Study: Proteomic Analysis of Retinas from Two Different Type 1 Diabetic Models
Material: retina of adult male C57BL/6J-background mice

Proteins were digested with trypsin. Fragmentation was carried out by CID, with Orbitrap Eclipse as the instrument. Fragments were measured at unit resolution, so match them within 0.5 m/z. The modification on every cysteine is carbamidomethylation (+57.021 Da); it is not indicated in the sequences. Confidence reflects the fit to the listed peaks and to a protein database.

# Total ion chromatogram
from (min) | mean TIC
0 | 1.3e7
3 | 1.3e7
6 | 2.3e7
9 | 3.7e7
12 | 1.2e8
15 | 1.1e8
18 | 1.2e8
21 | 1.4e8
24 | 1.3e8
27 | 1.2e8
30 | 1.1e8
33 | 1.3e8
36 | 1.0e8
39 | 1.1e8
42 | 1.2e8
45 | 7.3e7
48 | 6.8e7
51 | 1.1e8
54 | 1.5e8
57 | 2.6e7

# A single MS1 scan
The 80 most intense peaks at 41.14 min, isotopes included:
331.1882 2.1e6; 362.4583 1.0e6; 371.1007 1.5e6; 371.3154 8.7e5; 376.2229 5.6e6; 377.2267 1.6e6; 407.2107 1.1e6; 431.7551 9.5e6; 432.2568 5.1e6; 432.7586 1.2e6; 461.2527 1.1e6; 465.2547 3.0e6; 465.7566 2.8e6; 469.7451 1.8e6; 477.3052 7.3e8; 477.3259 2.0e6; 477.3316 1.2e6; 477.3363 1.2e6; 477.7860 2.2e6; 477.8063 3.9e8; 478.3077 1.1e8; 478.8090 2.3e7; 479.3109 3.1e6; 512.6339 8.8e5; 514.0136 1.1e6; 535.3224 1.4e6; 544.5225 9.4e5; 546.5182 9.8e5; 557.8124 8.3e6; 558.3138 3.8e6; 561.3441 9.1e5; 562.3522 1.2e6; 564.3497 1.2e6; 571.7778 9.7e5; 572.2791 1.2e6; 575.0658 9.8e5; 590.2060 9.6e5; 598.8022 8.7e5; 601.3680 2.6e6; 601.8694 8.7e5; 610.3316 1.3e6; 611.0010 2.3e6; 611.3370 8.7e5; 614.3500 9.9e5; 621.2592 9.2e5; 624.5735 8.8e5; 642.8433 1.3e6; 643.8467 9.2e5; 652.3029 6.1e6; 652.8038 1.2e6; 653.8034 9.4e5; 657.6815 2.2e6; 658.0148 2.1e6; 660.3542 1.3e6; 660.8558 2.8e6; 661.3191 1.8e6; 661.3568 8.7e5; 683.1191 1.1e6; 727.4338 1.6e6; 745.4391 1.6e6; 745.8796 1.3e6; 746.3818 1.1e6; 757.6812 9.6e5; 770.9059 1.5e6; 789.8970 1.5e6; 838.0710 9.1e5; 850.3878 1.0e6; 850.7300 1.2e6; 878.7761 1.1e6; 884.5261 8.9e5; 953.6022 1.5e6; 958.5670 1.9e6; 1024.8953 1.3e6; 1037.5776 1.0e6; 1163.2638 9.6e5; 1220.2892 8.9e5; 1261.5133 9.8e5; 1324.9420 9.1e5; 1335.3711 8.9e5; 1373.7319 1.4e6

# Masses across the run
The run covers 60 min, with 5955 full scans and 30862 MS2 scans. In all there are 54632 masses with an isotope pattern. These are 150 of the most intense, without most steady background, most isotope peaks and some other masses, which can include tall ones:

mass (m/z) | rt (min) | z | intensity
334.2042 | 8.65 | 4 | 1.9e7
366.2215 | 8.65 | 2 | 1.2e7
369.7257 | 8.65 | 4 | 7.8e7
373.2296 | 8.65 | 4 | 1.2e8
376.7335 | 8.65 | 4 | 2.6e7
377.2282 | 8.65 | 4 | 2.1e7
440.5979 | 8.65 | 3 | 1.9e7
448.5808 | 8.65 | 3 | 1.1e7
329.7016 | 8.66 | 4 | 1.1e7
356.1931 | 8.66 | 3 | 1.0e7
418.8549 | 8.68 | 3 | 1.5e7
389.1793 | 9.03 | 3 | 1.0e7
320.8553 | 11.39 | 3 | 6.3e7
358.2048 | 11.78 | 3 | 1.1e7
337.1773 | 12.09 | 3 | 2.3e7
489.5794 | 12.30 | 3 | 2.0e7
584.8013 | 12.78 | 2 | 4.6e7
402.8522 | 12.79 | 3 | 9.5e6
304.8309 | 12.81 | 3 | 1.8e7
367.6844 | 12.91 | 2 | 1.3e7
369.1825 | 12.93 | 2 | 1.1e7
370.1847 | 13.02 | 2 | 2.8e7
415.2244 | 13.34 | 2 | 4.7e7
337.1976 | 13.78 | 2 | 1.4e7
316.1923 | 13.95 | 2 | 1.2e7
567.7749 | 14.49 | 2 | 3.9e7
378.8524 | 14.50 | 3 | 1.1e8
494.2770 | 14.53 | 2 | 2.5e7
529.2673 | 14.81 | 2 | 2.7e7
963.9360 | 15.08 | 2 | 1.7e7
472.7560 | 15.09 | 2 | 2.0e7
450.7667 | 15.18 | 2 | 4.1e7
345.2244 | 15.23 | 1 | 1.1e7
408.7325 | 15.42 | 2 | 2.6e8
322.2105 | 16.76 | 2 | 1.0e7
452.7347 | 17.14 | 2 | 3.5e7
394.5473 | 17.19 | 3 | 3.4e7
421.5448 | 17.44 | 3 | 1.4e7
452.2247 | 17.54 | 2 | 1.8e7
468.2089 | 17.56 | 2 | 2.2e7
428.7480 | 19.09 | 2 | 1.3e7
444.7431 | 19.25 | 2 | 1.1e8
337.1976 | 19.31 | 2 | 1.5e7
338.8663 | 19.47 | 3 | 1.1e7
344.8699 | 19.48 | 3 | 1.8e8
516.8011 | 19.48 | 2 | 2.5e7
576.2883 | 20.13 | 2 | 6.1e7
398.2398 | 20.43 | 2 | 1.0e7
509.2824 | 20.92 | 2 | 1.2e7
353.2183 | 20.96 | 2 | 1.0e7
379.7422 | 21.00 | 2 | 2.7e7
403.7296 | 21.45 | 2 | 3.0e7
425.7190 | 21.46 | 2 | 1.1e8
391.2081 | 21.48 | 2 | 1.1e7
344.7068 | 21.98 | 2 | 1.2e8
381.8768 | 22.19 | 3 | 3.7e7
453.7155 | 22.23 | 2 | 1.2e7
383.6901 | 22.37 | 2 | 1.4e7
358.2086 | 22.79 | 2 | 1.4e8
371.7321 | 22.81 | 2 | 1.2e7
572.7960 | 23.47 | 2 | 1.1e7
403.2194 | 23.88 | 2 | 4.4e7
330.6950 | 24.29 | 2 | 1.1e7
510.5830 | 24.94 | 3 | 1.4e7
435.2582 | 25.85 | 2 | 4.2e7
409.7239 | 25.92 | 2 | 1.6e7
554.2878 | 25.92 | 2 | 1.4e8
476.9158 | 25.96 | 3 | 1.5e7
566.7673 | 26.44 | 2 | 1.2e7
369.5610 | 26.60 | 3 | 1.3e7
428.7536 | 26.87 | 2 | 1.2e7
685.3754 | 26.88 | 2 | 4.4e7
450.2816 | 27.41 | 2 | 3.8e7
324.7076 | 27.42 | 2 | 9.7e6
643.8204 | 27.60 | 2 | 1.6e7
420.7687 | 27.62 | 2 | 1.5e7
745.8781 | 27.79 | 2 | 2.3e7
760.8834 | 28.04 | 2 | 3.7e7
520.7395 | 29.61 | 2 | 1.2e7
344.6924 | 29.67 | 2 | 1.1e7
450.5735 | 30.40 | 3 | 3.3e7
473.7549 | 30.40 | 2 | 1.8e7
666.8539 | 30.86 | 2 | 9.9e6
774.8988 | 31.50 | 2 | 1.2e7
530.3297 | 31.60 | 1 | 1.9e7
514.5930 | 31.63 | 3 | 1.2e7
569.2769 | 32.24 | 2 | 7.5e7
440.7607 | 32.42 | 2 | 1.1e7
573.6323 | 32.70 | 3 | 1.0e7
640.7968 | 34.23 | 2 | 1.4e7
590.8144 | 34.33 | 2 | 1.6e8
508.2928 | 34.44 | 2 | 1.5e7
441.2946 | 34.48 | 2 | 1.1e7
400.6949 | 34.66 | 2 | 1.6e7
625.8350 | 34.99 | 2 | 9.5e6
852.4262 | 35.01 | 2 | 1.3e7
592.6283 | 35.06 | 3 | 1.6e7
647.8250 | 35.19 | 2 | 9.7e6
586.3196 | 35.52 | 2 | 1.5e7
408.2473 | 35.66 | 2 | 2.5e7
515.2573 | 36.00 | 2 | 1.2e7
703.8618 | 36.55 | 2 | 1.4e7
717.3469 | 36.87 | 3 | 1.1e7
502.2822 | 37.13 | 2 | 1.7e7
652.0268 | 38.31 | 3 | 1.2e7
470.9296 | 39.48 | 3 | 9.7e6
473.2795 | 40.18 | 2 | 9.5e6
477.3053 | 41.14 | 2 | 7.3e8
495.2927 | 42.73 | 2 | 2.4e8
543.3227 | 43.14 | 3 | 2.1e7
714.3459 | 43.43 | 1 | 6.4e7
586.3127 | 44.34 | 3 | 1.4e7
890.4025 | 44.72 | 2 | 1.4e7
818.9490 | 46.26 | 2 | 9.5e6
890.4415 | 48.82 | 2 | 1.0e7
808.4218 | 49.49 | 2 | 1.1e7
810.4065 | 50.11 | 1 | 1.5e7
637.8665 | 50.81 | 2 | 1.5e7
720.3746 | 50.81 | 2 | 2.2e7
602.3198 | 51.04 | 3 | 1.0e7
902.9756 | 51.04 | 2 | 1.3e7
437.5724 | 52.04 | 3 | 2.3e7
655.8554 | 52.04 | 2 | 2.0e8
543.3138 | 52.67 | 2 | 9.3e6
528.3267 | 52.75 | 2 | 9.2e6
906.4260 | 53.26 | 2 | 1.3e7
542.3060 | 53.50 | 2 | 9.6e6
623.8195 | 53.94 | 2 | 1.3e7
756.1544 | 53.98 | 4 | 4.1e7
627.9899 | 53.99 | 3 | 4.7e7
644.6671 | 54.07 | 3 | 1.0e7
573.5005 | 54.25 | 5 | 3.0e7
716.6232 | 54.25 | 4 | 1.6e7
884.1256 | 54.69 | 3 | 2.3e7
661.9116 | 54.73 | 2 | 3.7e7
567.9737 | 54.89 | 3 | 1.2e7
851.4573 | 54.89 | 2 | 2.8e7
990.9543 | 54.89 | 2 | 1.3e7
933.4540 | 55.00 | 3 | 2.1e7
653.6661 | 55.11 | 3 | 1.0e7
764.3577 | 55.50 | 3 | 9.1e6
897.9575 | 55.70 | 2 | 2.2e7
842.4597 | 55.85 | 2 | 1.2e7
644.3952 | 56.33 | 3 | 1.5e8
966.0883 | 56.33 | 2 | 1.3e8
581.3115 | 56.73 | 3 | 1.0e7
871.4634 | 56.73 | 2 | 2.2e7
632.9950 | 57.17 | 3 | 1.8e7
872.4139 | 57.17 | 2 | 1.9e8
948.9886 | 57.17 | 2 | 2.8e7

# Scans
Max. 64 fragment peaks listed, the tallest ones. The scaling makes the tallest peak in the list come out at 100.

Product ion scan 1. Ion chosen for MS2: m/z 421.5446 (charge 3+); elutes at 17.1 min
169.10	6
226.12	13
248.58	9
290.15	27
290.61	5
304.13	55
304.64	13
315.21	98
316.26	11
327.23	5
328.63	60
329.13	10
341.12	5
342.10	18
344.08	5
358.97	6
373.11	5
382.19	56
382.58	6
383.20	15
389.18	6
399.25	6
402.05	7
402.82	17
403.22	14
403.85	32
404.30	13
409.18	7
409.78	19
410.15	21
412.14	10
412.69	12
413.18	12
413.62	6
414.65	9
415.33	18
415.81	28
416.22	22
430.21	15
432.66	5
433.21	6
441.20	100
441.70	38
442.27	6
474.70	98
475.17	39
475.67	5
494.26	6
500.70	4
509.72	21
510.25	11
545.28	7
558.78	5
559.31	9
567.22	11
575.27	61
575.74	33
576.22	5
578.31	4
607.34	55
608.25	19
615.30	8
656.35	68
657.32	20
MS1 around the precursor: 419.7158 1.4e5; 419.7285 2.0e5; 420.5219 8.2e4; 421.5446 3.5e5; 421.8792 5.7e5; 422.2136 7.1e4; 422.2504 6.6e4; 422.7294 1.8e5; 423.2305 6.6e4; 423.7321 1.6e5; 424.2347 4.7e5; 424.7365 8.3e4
Leading candidate: LMHPQPEDPAK, confident, 99%
From: S-arrestin (Sag, P20443)
Identified fragments:
  304.13 b5^2+
  315.21 y3
  328.63 y6^2+
  382.19 b3
  412.14 y4-18
  413.18 y4-17
  415.81 p-18^3+
  430.21 y4
  441.20 y8^2+
  474.70 b8^2+
  509.72 y9^2+
  558.78 b10^2+
  559.31 y5
  575.27 y10^2+
  607.34 b5
  608.25 b5 13C
  656.35 y6
  657.32 y6 13C

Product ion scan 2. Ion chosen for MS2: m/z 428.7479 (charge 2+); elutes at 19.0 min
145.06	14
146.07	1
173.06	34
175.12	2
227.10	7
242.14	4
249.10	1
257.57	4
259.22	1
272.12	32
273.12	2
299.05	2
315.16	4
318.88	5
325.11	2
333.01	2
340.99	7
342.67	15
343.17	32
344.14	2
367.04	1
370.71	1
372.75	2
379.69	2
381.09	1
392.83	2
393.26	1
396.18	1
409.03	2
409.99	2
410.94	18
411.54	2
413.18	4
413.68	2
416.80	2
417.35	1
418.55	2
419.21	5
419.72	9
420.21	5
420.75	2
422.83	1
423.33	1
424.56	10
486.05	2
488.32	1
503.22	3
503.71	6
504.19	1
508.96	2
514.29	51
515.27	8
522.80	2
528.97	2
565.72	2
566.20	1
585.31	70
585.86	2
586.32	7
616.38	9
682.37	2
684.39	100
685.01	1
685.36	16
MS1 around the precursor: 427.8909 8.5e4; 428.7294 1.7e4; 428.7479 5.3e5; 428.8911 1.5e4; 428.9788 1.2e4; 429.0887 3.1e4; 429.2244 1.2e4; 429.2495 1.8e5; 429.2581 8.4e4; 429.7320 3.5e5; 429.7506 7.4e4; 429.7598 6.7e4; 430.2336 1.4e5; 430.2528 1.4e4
Leading candidate: TAVAPIER, confident, 99%
From: ADP/ATP translocase 1 (Slc25a4, P48962) (or a close relative)
Identified fragments:
  145.06 a2
  173.06 b2
  272.12 b3
  315.16 a4
  325.11 b4-18
  342.67 y6^2+
  343.17 b4
  419.72 p-18^2+
  514.29 y4
  515.27 y4 13C
  585.31 y5
  684.39 y6

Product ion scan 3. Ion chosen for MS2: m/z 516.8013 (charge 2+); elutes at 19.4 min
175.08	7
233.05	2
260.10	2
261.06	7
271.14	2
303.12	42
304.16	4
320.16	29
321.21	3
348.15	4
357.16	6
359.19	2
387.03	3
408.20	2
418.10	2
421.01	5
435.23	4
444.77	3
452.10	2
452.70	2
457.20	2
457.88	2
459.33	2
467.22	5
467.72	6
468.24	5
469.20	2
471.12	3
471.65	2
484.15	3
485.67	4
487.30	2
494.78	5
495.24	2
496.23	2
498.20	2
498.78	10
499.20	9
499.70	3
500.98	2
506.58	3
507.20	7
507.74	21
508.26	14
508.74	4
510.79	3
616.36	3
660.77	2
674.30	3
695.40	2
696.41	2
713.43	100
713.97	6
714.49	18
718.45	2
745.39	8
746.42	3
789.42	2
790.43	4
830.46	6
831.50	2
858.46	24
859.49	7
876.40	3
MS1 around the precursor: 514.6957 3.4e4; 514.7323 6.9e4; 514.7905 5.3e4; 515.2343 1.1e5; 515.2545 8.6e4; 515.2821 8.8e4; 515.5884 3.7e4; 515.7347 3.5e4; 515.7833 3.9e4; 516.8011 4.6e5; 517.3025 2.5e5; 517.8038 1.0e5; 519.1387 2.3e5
Leading candidate: YRPGTVALR, confident, 99%
From: Histone H3.3 (H3-3a, P84244) (or a close relative)
Identified fragments:
  175.08 y1
  303.12 b2-17
  320.16 b2
  359.19 y3
  457.20 b4-17
  507.74 p-18^2+
  616.36 y6
  674.30 b6
  695.40 y7-18
  696.41 y7-17
  713.43 y7
  745.39 b7
  746.42 b7 13C
  830.46 a8
  858.46 b8
  859.49 b8 13C

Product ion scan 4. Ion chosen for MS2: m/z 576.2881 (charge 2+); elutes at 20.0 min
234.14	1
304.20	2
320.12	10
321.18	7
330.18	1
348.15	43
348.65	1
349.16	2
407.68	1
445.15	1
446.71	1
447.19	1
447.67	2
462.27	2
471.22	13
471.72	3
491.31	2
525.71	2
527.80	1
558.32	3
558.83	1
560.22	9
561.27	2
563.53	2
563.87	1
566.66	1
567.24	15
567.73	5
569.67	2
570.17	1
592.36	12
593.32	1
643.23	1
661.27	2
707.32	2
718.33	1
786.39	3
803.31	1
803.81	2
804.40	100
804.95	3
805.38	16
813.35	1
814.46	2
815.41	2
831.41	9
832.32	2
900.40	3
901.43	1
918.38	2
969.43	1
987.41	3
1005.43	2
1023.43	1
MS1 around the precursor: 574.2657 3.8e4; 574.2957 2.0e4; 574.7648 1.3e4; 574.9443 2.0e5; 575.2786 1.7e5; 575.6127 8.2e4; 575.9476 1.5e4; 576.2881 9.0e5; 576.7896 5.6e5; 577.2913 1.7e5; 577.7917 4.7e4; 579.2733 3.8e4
Leading candidate: (-17.03)-QVHPDTGISSK, confident, 99%
From: Histone H2B type 1-C/E/G (H2bc4, Q6ZWY9) (or a close relative)
Identified fragments:
  320.12 a3
  321.18 y3
  348.15 b3
  462.27 y9-18^2+
  471.22 y9^2+
  491.31 y5
  560.22 b5
  561.27 b5 13C
  567.24 p-18^2+
  592.36 y6
  593.32 y6 13C
  707.32 y7
  786.39 y8-18
  804.40 y8
  831.41 b8
  832.32 b8 13C
  900.40 b9-18
  918.38 b9
  987.41 b10-18

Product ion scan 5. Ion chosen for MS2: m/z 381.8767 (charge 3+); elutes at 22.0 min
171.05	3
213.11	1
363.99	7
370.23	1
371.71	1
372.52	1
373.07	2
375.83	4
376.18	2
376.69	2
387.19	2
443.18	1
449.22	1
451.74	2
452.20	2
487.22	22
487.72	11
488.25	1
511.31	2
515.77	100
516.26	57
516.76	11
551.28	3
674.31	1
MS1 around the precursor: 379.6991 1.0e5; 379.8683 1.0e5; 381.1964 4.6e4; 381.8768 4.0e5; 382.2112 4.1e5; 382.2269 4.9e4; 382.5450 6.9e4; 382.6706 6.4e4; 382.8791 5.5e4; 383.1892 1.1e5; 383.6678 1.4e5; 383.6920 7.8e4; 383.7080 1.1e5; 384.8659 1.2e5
Leading candidate: IGAEVYHNLK, confident, 99%
From: Alpha-enolase (Eno1, P17182)
Identified fragments:
  171.05 b2
  376.18 p-18^3+
  387.19 y6^2+
  451.74 y7^2+
  487.22 y8^2+
  515.77 y9^2+
  674.31 y5

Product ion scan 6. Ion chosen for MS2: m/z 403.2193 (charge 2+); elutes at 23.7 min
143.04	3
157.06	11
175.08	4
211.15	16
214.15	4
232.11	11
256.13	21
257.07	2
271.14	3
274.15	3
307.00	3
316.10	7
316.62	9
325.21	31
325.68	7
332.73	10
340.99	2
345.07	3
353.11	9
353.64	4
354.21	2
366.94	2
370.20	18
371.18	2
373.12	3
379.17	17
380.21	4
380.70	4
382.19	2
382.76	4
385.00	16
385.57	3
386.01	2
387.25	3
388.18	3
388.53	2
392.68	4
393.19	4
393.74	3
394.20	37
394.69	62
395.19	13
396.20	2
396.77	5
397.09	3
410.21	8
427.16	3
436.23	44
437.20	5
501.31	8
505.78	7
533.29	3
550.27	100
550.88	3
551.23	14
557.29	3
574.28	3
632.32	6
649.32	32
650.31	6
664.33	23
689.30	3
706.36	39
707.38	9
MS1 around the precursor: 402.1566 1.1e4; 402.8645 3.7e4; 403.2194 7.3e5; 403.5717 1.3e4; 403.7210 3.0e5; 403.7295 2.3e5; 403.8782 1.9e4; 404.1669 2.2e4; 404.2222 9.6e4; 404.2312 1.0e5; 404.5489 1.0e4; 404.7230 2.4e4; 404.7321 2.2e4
Leading candidate: VGVNGFGR, confident, 99%
From: Glyceraldehyde-3-phosphate dehydrogenase (Gapdh, P16858)
Identified fragments:
  157.06 b2
  175.08 y1
  214.15 y2-18
  232.11 y2
  256.13 b3
  325.21 y6^2+
  353.11 b4-17
  370.20 b4
  371.18 b4 13C
  379.17 y3
  380.21 y3 13C
  394.20 p-18^2+
  410.21 b5-17
  427.16 b5
  436.23 y4
  437.20 y4 13C
  550.27 y5
  557.29 b6-17
  574.28 b6
  632.32 y6-17
  649.32 y6
  650.31 y6 13C
  689.30 y7-17
  706.36 y7
  707.38 y7 13C

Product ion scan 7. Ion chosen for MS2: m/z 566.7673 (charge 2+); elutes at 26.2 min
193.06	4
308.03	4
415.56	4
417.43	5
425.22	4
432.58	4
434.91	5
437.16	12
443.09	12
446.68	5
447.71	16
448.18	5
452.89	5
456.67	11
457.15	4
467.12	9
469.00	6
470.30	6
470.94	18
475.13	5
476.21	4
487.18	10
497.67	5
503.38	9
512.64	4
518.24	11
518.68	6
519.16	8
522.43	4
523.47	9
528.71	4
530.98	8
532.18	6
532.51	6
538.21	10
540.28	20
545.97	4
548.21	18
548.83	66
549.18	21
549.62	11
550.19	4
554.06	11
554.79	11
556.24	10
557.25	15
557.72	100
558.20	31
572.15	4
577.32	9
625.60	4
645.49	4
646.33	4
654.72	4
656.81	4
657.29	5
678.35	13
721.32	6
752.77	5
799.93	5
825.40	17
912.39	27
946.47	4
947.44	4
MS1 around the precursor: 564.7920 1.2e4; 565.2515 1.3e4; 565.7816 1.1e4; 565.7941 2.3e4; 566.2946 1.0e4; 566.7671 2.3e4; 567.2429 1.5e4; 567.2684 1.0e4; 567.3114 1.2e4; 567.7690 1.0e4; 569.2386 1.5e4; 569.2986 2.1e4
Leading candidate: GYSFTTTAER, confident, 99%
From: Actin, cytoplasmic 2 (Actg1, P63260) (or a close relative)
Identified fragments:
  193.06 a2
  308.03 b3
  437.16 b4-18
  456.67 y8^2+
  538.21 b5-18 or y9^2+
  556.24 b5
  557.72 p-18^2+
  577.32 y5
  657.29 b6
  678.35 y6
  825.40 y7
  912.39 y8

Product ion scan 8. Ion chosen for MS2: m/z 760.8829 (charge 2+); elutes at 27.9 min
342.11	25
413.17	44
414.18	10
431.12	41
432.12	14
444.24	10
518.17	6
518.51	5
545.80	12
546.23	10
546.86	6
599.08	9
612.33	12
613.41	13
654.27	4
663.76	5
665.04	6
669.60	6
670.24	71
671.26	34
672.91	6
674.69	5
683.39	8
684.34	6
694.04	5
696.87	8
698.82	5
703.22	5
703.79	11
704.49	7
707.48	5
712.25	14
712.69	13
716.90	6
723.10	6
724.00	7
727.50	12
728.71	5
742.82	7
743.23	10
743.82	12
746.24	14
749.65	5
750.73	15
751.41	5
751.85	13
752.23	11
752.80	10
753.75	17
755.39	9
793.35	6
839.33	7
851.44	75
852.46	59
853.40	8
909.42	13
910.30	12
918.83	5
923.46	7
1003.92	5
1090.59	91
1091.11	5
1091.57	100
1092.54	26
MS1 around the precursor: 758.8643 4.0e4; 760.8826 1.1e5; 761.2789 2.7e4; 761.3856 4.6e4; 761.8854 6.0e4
Leading candidate: (+42.01)-SETAPAAPAAPAPAEK, probable, 90%
From: Histone H1.4 (H1-4, P43274)
Identified fragments:
  342.11 b3-18
  413.17 b4-18
  414.18 b4-18 13C
  431.12 b4
  432.12 b4 13C
  444.24 y4
  545.80 y12^2+
  612.33 y6
  670.24 b7
  671.26 b7 13C
  683.39 y7
  851.44 y9
  909.42 b10
  1090.59 y12

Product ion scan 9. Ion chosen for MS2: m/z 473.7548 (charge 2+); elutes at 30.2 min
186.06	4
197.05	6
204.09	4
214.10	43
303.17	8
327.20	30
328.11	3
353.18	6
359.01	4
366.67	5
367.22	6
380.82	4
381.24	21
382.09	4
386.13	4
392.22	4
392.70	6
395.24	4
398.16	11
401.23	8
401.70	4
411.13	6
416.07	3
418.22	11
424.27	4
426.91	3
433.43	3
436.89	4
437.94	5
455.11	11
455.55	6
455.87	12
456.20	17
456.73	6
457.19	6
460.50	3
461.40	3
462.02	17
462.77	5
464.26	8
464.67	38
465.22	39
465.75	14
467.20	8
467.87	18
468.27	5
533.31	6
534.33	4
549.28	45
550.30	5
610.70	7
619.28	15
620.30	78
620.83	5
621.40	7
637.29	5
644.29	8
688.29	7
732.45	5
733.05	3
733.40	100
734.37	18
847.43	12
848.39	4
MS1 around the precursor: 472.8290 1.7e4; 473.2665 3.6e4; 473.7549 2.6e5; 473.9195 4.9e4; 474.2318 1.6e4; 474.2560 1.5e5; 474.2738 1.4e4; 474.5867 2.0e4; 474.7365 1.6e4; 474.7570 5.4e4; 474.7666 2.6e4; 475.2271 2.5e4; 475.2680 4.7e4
Leading candidate: VNLAMDVGK, confident, 99%
From: Pyruvate kinase PKM (Pkm, P52480)
Identified fragments:
  197.05 b2-17
  204.09 y2
  214.10 b2
  303.17 y3
  327.20 b3
  367.22 y7^2+
  381.24 b4-17
  382.09 b4-17 13C
  398.16 b4
  401.23 y4-17
  418.22 y4
  465.22 p-18^2+
  549.28 y5
  550.30 y5 13C
  620.30 y6
  644.29 b6
  733.40 y7
  734.37 y7 13C
  847.43 y8
  848.39 y8 13C

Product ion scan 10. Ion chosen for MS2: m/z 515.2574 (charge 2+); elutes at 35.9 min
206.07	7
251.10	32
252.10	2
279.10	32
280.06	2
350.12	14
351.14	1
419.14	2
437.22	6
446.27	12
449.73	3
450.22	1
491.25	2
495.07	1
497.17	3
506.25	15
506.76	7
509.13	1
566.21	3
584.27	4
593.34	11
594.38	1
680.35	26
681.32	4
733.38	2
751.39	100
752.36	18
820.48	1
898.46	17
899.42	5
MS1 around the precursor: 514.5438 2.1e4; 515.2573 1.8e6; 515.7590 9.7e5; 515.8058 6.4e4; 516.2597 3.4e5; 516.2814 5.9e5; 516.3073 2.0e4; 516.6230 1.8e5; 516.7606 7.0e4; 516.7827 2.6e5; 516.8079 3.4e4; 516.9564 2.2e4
Leading candidate: MFASFPTTK, confident, 99%
From: Alpha globin 1 (Hba-a1, Q91VB8)
Identified fragments:
  251.10 a2
  279.10 b2
  350.12 b3
  351.14 b3 13C
  419.14 b4-18
  437.22 b4
  446.27 y4
  449.73 y8^2+
  506.25 p-18^2+
  566.21 b5-18
  584.27 b5
  593.34 y5
  594.38 y5 13C
  680.35 y6
  681.32 b6
  733.38 y7-18
  751.39 y7
  752.36 y7 13C
  898.46 y8
  899.42 y8 13C

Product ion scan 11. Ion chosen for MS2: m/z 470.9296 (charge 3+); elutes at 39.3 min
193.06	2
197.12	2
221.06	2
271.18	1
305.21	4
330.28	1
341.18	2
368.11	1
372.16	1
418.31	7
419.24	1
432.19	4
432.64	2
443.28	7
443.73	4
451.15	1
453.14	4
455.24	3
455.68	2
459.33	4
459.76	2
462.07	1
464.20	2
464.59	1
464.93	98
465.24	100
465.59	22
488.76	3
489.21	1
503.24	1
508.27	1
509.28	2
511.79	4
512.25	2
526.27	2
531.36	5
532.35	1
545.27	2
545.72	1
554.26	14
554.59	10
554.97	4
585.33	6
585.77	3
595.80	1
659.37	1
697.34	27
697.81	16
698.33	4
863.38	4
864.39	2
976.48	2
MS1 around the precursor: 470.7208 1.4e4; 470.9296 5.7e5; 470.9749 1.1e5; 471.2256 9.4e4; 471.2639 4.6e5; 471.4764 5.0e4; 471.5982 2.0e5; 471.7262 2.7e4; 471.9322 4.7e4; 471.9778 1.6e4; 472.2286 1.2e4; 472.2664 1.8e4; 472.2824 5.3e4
Leading candidate: QLFHPEQLITGK, confident, 99%
From: Tubulin alpha-1A chain (Tuba1a, P68369) (or a close relative)
Identified fragments:
  305.21 y3
  418.31 y4
  419.24 y4 13C
  443.28 y8^2+
  465.24 p-18^3+
  509.28 b4-17
  511.79 y9^2+
  526.27 b4
  531.36 y5
  532.35 y5 13C
  554.26 b9^2+
  585.33 y10^2+
  863.38 b7-17
  864.39 b7-17 13C

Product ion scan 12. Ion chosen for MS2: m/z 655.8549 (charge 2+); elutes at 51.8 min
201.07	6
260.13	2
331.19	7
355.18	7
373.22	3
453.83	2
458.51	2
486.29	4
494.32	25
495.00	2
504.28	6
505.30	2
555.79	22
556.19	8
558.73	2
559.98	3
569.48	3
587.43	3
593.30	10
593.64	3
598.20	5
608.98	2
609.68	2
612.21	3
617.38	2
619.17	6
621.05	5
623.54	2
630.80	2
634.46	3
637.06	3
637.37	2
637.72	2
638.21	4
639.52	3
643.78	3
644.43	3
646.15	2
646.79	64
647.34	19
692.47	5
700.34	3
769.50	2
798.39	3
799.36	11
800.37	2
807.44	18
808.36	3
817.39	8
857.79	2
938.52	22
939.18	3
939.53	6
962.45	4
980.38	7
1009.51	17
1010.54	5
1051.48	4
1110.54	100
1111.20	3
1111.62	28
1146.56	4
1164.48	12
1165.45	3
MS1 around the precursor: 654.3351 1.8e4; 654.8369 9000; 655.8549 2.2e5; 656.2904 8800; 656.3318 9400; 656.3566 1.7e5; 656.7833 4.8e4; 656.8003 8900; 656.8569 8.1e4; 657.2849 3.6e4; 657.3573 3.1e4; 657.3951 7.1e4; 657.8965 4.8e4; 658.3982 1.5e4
Leading candidate: TVTAMDVVYALK, confident, 99%
From: Histone H4 (H4c1, P62806)
Identified fragments:
  201.07 b2
  260.13 y2
  331.19 y3
  355.18 b4-18
  373.22 b4
  486.29 b5-18
  494.32 y4
  504.28 b5
  555.79 y10^2+
  593.30 y5
  619.17 b6
  646.79 p-18^2+
  692.47 y6
  700.34 b7-18
  799.36 b8-18
  800.37 b8-18 13C
  807.44 y7
  808.36 y7 13C
  817.39 b8
  938.52 y8
  962.45 b9-18
  980.38 b9
  1009.51 y9
  1010.54 y9 13C
  1051.48 b10
  1110.54 y10
  1146.56 b11-18
  1164.48 b11
  1165.45 b11 13C

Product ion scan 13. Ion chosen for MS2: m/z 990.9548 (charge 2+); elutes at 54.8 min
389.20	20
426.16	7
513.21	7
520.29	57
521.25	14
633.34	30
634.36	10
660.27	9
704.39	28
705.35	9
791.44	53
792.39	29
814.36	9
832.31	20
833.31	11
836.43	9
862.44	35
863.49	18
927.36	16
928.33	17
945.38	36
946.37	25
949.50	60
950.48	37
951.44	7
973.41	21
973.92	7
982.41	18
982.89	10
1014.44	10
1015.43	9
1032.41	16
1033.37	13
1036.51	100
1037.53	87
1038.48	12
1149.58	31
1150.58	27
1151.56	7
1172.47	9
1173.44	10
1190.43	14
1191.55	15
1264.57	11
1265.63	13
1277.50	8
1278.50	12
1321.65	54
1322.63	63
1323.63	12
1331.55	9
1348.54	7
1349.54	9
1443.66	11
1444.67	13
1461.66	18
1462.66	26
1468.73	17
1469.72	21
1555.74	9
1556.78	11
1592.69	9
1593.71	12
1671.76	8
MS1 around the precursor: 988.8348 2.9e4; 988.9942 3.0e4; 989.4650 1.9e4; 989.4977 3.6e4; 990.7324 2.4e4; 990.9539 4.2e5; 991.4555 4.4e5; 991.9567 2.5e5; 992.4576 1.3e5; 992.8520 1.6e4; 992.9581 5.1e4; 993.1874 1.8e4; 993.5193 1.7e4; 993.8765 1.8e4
Leading candidate: YFDSFGDLSSASAIMGNAK, confident, 99%
From: Beta-globin (Hbb-bs, A8DUK4)
Identified fragments:
  389.20 y4
  426.16 b3
  513.21 b4
  520.29 y5
  521.25 y5 13C
  633.34 y6
  634.36 y6 13C
  660.27 b5
  704.39 y7
  705.35 y7 13C
  791.44 y8
  792.39 y8 13C
  814.36 b7-18
  832.31 b7
  833.31 b7 13C
  862.44 y9
  863.49 y9 13C
  927.36 b8-18
  928.33 b8-17
  945.38 b8
  946.37 b8 13C
  949.50 y10
  950.48 y10 13C
  1014.44 b9-18
  1032.41 b9
  1033.37 b9 13C
  1036.51 y11
  1149.58 y12
  1150.58 y12 13C
  1172.47 b11-18
  1190.43 b11
  1264.57 y13
  1277.50 b12
  1321.65 y14
  1348.54 b13
  1443.66 b14-18
  1461.66 b14
  1468.73 y15
  1555.74 y16
  1556.78 y16 13C
  1592.69 b15

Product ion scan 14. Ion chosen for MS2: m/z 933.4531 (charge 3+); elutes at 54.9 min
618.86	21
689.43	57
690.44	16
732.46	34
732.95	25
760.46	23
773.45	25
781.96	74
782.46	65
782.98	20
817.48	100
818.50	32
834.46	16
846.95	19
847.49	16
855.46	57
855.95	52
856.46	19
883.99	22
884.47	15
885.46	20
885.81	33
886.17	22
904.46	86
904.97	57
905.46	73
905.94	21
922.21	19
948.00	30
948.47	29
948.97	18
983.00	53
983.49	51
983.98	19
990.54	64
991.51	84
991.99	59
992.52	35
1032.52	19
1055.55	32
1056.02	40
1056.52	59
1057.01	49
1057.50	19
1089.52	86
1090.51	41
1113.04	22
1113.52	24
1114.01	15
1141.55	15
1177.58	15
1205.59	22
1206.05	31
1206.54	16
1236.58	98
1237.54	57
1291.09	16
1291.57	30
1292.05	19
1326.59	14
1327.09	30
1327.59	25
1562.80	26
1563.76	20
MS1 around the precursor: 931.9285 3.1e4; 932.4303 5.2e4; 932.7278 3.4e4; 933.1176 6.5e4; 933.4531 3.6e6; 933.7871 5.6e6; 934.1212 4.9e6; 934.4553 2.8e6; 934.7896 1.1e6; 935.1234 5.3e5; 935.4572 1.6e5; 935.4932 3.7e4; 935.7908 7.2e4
Leading candidate: SGPFGQIFRPDNFVFGQSGAGNNWAK, confident, 99%
From: Tubulin beta-4A chain (Tubb4a, Q9D6F9) (or a close relative)
Identified fragments:
  618.86 y12^2+
  689.43 y6
  690.44 y6 13C
  732.46 b13^2+
  760.46 y7
  781.96 b14^2+
  817.48 y8
  818.50 y8 13C
  834.46 b8
  855.46 b15^2+
  883.99 b16^2+
  885.81 y24^3+
  904.46 y9
  904.97 y17^2+
  948.00 b17^2+
  983.00 y18^2+
  990.54 b9
  991.51 b18^2+
  1032.52 y10
  1055.55 b20^2+
  1056.52 y19^2+
  1089.52 y11
  1090.51 y11 13C
  1113.52 y20^2+
  1177.58 y21^2+
  1206.05 y22^2+
  1236.58 y12
  1237.54 y12 13C
  1291.57 b24^2+
  1326.59 b25^2+
  1327.59 y24^2+
  1562.80 b14
  1563.76 b14 13C

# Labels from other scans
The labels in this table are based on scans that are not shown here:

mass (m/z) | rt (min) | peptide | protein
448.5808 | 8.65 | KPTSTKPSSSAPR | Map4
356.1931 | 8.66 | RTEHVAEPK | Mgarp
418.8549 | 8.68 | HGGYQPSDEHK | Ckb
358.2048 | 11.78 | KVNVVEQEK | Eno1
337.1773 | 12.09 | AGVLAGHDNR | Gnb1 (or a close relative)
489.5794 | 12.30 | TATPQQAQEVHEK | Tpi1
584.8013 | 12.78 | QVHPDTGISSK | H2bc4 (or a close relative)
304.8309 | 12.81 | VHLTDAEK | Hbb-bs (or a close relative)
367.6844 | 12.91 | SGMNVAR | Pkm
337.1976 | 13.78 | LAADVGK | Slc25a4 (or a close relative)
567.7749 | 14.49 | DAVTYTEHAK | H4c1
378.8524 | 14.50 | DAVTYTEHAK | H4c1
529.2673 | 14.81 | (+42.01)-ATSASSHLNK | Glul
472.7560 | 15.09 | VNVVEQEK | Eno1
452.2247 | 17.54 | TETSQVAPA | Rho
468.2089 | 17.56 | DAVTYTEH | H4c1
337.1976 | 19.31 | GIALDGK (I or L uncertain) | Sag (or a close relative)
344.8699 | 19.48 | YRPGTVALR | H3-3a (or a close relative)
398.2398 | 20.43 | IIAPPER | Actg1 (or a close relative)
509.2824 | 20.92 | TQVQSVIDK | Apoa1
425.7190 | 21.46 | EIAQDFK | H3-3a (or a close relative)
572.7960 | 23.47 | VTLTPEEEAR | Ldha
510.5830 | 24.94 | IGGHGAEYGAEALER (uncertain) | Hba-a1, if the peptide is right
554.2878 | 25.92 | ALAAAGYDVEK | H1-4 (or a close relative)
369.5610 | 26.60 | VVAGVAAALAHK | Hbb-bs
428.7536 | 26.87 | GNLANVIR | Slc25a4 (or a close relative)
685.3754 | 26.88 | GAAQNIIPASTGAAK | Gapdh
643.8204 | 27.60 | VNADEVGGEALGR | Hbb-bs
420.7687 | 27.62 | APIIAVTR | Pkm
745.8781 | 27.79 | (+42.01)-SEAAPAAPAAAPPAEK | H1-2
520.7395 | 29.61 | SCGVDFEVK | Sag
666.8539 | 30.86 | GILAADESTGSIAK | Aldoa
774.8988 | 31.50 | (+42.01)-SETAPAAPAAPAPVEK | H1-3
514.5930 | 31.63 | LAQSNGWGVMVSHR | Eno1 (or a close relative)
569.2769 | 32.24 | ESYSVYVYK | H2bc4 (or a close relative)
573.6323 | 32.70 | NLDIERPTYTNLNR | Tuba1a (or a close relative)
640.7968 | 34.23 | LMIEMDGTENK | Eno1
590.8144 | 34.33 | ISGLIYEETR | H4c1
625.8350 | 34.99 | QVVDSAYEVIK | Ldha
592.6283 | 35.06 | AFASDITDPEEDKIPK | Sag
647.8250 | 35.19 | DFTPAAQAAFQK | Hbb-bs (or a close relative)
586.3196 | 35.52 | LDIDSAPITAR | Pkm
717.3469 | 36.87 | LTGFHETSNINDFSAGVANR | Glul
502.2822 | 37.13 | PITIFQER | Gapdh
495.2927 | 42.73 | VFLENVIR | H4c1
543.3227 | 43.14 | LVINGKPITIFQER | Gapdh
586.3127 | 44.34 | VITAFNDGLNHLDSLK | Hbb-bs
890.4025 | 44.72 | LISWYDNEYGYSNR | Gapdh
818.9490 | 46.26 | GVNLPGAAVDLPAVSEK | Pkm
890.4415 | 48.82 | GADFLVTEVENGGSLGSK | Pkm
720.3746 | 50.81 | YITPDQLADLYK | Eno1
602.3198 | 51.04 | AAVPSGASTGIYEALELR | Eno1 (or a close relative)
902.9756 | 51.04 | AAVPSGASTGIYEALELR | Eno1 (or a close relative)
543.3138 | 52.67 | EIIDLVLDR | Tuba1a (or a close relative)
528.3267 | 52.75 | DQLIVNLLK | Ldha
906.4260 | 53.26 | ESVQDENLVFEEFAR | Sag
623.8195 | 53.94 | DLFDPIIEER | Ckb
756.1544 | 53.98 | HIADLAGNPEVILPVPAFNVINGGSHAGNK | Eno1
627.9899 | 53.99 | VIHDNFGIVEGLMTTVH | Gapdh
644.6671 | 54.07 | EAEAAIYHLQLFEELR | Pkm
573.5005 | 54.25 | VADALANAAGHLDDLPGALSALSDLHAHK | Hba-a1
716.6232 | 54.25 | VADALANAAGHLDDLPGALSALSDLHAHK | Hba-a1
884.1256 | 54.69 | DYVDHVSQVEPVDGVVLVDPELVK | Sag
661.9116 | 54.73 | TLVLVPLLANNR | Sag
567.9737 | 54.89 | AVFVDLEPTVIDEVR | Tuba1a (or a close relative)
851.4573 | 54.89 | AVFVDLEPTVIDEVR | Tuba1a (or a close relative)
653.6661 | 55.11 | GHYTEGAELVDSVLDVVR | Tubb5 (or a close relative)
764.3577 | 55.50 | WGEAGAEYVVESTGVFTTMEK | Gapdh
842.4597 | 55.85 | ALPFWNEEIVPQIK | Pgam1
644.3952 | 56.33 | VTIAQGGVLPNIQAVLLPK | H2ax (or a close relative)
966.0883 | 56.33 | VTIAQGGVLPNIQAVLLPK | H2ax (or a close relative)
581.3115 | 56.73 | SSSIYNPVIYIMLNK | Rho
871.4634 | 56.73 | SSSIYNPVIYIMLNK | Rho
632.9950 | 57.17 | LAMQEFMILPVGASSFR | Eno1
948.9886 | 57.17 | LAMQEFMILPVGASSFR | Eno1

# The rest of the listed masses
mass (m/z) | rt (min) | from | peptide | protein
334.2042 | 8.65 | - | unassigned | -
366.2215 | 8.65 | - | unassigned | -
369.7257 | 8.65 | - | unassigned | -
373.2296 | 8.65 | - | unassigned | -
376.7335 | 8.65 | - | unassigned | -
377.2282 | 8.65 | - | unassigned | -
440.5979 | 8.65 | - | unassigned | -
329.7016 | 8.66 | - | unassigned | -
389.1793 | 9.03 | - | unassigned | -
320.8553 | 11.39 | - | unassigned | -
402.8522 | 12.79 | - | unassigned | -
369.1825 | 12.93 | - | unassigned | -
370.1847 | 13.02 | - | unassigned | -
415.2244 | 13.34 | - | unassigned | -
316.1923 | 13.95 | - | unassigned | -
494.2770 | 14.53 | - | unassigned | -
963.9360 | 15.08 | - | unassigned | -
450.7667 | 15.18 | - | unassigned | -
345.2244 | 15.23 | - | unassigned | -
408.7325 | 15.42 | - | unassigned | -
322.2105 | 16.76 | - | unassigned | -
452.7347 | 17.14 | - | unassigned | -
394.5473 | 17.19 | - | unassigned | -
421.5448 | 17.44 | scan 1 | LMHPQPEDPAK | Sag
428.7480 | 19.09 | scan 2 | TAVAPIER | Slc25a4 (or a close relative)
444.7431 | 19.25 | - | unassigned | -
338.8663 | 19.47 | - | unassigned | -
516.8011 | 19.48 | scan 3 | YRPGTVALR | H3-3a (or a close relative)
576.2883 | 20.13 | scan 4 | (-17.03)-QVHPDTGISSK | H2bc4 (or a close relative)
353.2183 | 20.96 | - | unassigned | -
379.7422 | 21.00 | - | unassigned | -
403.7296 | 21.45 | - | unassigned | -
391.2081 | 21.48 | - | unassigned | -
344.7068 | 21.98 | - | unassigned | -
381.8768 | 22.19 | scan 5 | IGAEVYHNLK | Eno1
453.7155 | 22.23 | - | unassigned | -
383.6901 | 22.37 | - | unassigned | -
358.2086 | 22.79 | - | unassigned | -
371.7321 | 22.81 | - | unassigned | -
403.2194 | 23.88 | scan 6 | VGVNGFGR | Gapdh
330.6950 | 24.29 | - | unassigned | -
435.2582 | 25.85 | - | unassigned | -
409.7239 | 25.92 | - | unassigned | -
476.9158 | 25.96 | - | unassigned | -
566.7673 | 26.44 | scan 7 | GYSFTTTAER | Actg1 (or a close relative)
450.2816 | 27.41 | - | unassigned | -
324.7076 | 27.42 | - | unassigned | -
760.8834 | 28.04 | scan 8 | (+42.01)-SETAPAAPAAPAPAEK | H1-4
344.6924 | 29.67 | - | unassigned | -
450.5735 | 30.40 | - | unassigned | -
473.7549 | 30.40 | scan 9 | VNLAMDVGK | Pkm
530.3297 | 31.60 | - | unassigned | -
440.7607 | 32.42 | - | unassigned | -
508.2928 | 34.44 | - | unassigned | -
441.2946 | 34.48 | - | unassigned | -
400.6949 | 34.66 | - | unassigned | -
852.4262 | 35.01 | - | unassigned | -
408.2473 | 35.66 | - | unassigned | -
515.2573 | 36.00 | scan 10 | MFASFPTTK | Hba-a1
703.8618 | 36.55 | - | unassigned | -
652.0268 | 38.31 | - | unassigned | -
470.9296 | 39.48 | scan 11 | QLFHPEQLITGK | Tuba1a (or a close relative)
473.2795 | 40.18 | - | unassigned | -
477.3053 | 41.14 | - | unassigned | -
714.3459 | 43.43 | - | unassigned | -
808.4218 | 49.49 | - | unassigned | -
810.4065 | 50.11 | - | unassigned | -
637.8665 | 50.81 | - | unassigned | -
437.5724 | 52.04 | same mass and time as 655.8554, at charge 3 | TVTAMDVVYALK | H4c1
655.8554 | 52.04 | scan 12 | TVTAMDVVYALK | H4c1
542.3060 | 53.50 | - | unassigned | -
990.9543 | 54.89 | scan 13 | YFDSFGDLSSASAIMGNAK | Hbb-bs
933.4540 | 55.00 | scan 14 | SGPFGQIFRPDNFVFGQSGAGNNWAK | Tubb4a (or a close relative)
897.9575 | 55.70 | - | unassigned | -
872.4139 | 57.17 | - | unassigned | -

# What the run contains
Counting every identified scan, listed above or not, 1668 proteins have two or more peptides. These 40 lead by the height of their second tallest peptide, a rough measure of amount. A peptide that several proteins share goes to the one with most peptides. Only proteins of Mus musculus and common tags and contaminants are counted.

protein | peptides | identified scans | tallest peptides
Histone H4 (H4c1, P62806) | 10 | 29 | 2.4e8 2.0e8 1.6e8
Histone H3.3 (H3-3a, P84244) (or a close relative) | 5 | 8 | 1.9e8 1.8e8 1.1e8
Histone H2AX (H2ax, P27661) | 9 | 14 | 2.2e8 1.5e8 1.4e8
Histone H1.4 (H1-4, P43274) | 8 | 14 | 1.4e8 8.6e7 3.8e7
Histone H2B type 1-C/E/G (H2bc4, Q6ZWY9) (or a close relative) | 8 | 19 | 3.5e8 7.5e7 3.2e7
Glyceraldehyde-3-phosphate dehydrogenase (Gapdh, P16858) | 23 | 54 | 4.7e7 4.5e7 4.4e7
Alpha-enolase (Eno1, P17182) | 28 | 76 | 4.1e7 3.7e7 2.8e7
Tubulin alpha-1A chain (Tuba1a, P68369) (or a close relative) | 28 | 52 | 2.8e7 2.8e7 1.0e7
S-arrestin (Sag, P20443) | 31 | 53 | 3.7e7 2.3e7 1.6e7
Rhodopsin (Rho, P15409) | 8 | 16 | 2.2e7 1.8e7 8.4e6
Beta-globin (Hbb-bs, A8DUK4) | 13 | 25 | 1.8e7 1.6e7 1.4e7
Pyruvate kinase PKM (Pkm, P52480) | 40 | 72 | 1.8e7 1.5e7 1.5e7
Alpha globin 1 (Hba-a1, Q91VB8) | 10 | 18 | 1.6e7 1.4e7 1.2e7
Creatine kinase B-type (Ckb, Q04447) | 19 | 40 | 1.5e7 1.3e7 7.2e6
ADP/ATP translocase 1 (Slc25a4, P48962) | 20 | 26 | 1.4e7 1.3e7 1.2e7
Actin, cytoplasmic 2 (Actg1, P63260) | 22 | 42 | 1.3e7 1.2e7 1.2e7
Histone H1.3 (H1-3, P43277) | 3 | 7 | 6.1e7 1.2e7 3.9e4
Tubulin beta-4A chain (Tubb4a, Q9D6F9) | 27 | 56 | 2.1e7 1.1e7 9.6e6
Glutamine synthetase (Glul, P15105) | 19 | 33 | 2.7e7 1.1e7 8.8e6
Tubulin beta-5 chain (Tubb5, P99024) | 8 | 15 | 1.1e7 1.0e7 3.9e6
Phosphoglycerate mutase 1 (Pgam1, Q9DBJ1) | 16 | 26 | 1.2e7 9.5e6 4.1e6
L-lactate dehydrogenase A chain (Ldha, P06151) | 15 | 17 | 1.1e7 9.5e6 9.2e6
14-3-3 protein epsilon (Ywhae, P62259) | 14 | 19 | 1.4e7 8.8e6 5.5e6
Ubiquitin-ribosomal protein eS31 fusion protein (Rps27a, P62983) (or a close relative) | 4 | 9 | 8.9e6 8.8e6 5.5e6
Triosephosphate isomerase (Tpi1, P17751) | 16 | 33 | 2.0e7 8.4e6 6.0e6
Sodium/potassium-transporting ATPase subunit alpha-3 (Atp1a3, Q6PIC6) | 39 | 58 | 9.5e6 8.0e6 4.3e6
Guanine nucleotide-binding protein G(t) subunit alpha-1 (Gnat1, P20612) | 18 | 34 | 1.1e7 7.9e6 6.8e6
Fructose-bisphosphate aldolase A (Aldoa, P05064) | 27 | 45 | 9.9e6 7.4e6 7.2e6
Histone H1.5 (H1-5, P43276) | 4 | 6 | 8.3e6 6.2e6 6.0e6
Phosphoglycerate kinase 1 (Pgk1, P09411) | 27 | 40 | 6.4e6 5.9e6 5.5e6
Guanine nucleotide-binding protein G(I)/G(S)/G(T) subunit beta-1 (Gnb1, P62874) | 14 | 21 | 2.3e7 5.8e6 5.5e6
Peptidyl-prolyl cis-trans isomerase A (Ppia, P17742) | 11 | 21 | 5.9e6 5.1e6 4.5e6
Protein MGARP (Mgarp, Q8VI64) | 3 | 3 | 1.0e7 5.1e6 4.6e6
ATP synthase F(1) complex catalytic subunit beta, mitochondrial (Atp5f1b, P56480) | 24 | 43 | 6.4e6 5.0e6 4.9e6
ATP synthase F(1) complex subunit alpha, mitochondrial (Atp5f1a, Q03265) | 29 | 45 | 5.4e6 4.9e6 4.9e6
Malate dehydrogenase, cytoplasmic (Mdh1, P14152) | 14 | 18 | 5.7e6 4.8e6 3.7e6
Glucose-6-phosphate isomerase (Gpi, P06745) | 21 | 27 | 4.8e6 4.4e6 2.6e6
Heat shock cognate 71 kDa protein (Hspa8, P63017) | 28 | 41 | 6.1e6 4.3e6 3.6e6
Vimentin (Vim, P20152) | 28 | 39 | 5.0e6 4.3e6 4.3e6
Non-selective voltage-gated ion channel VDAC1 (Vdac1, Q60932) | 15 | 23 | 4.1e6 4.1e6 3.8e6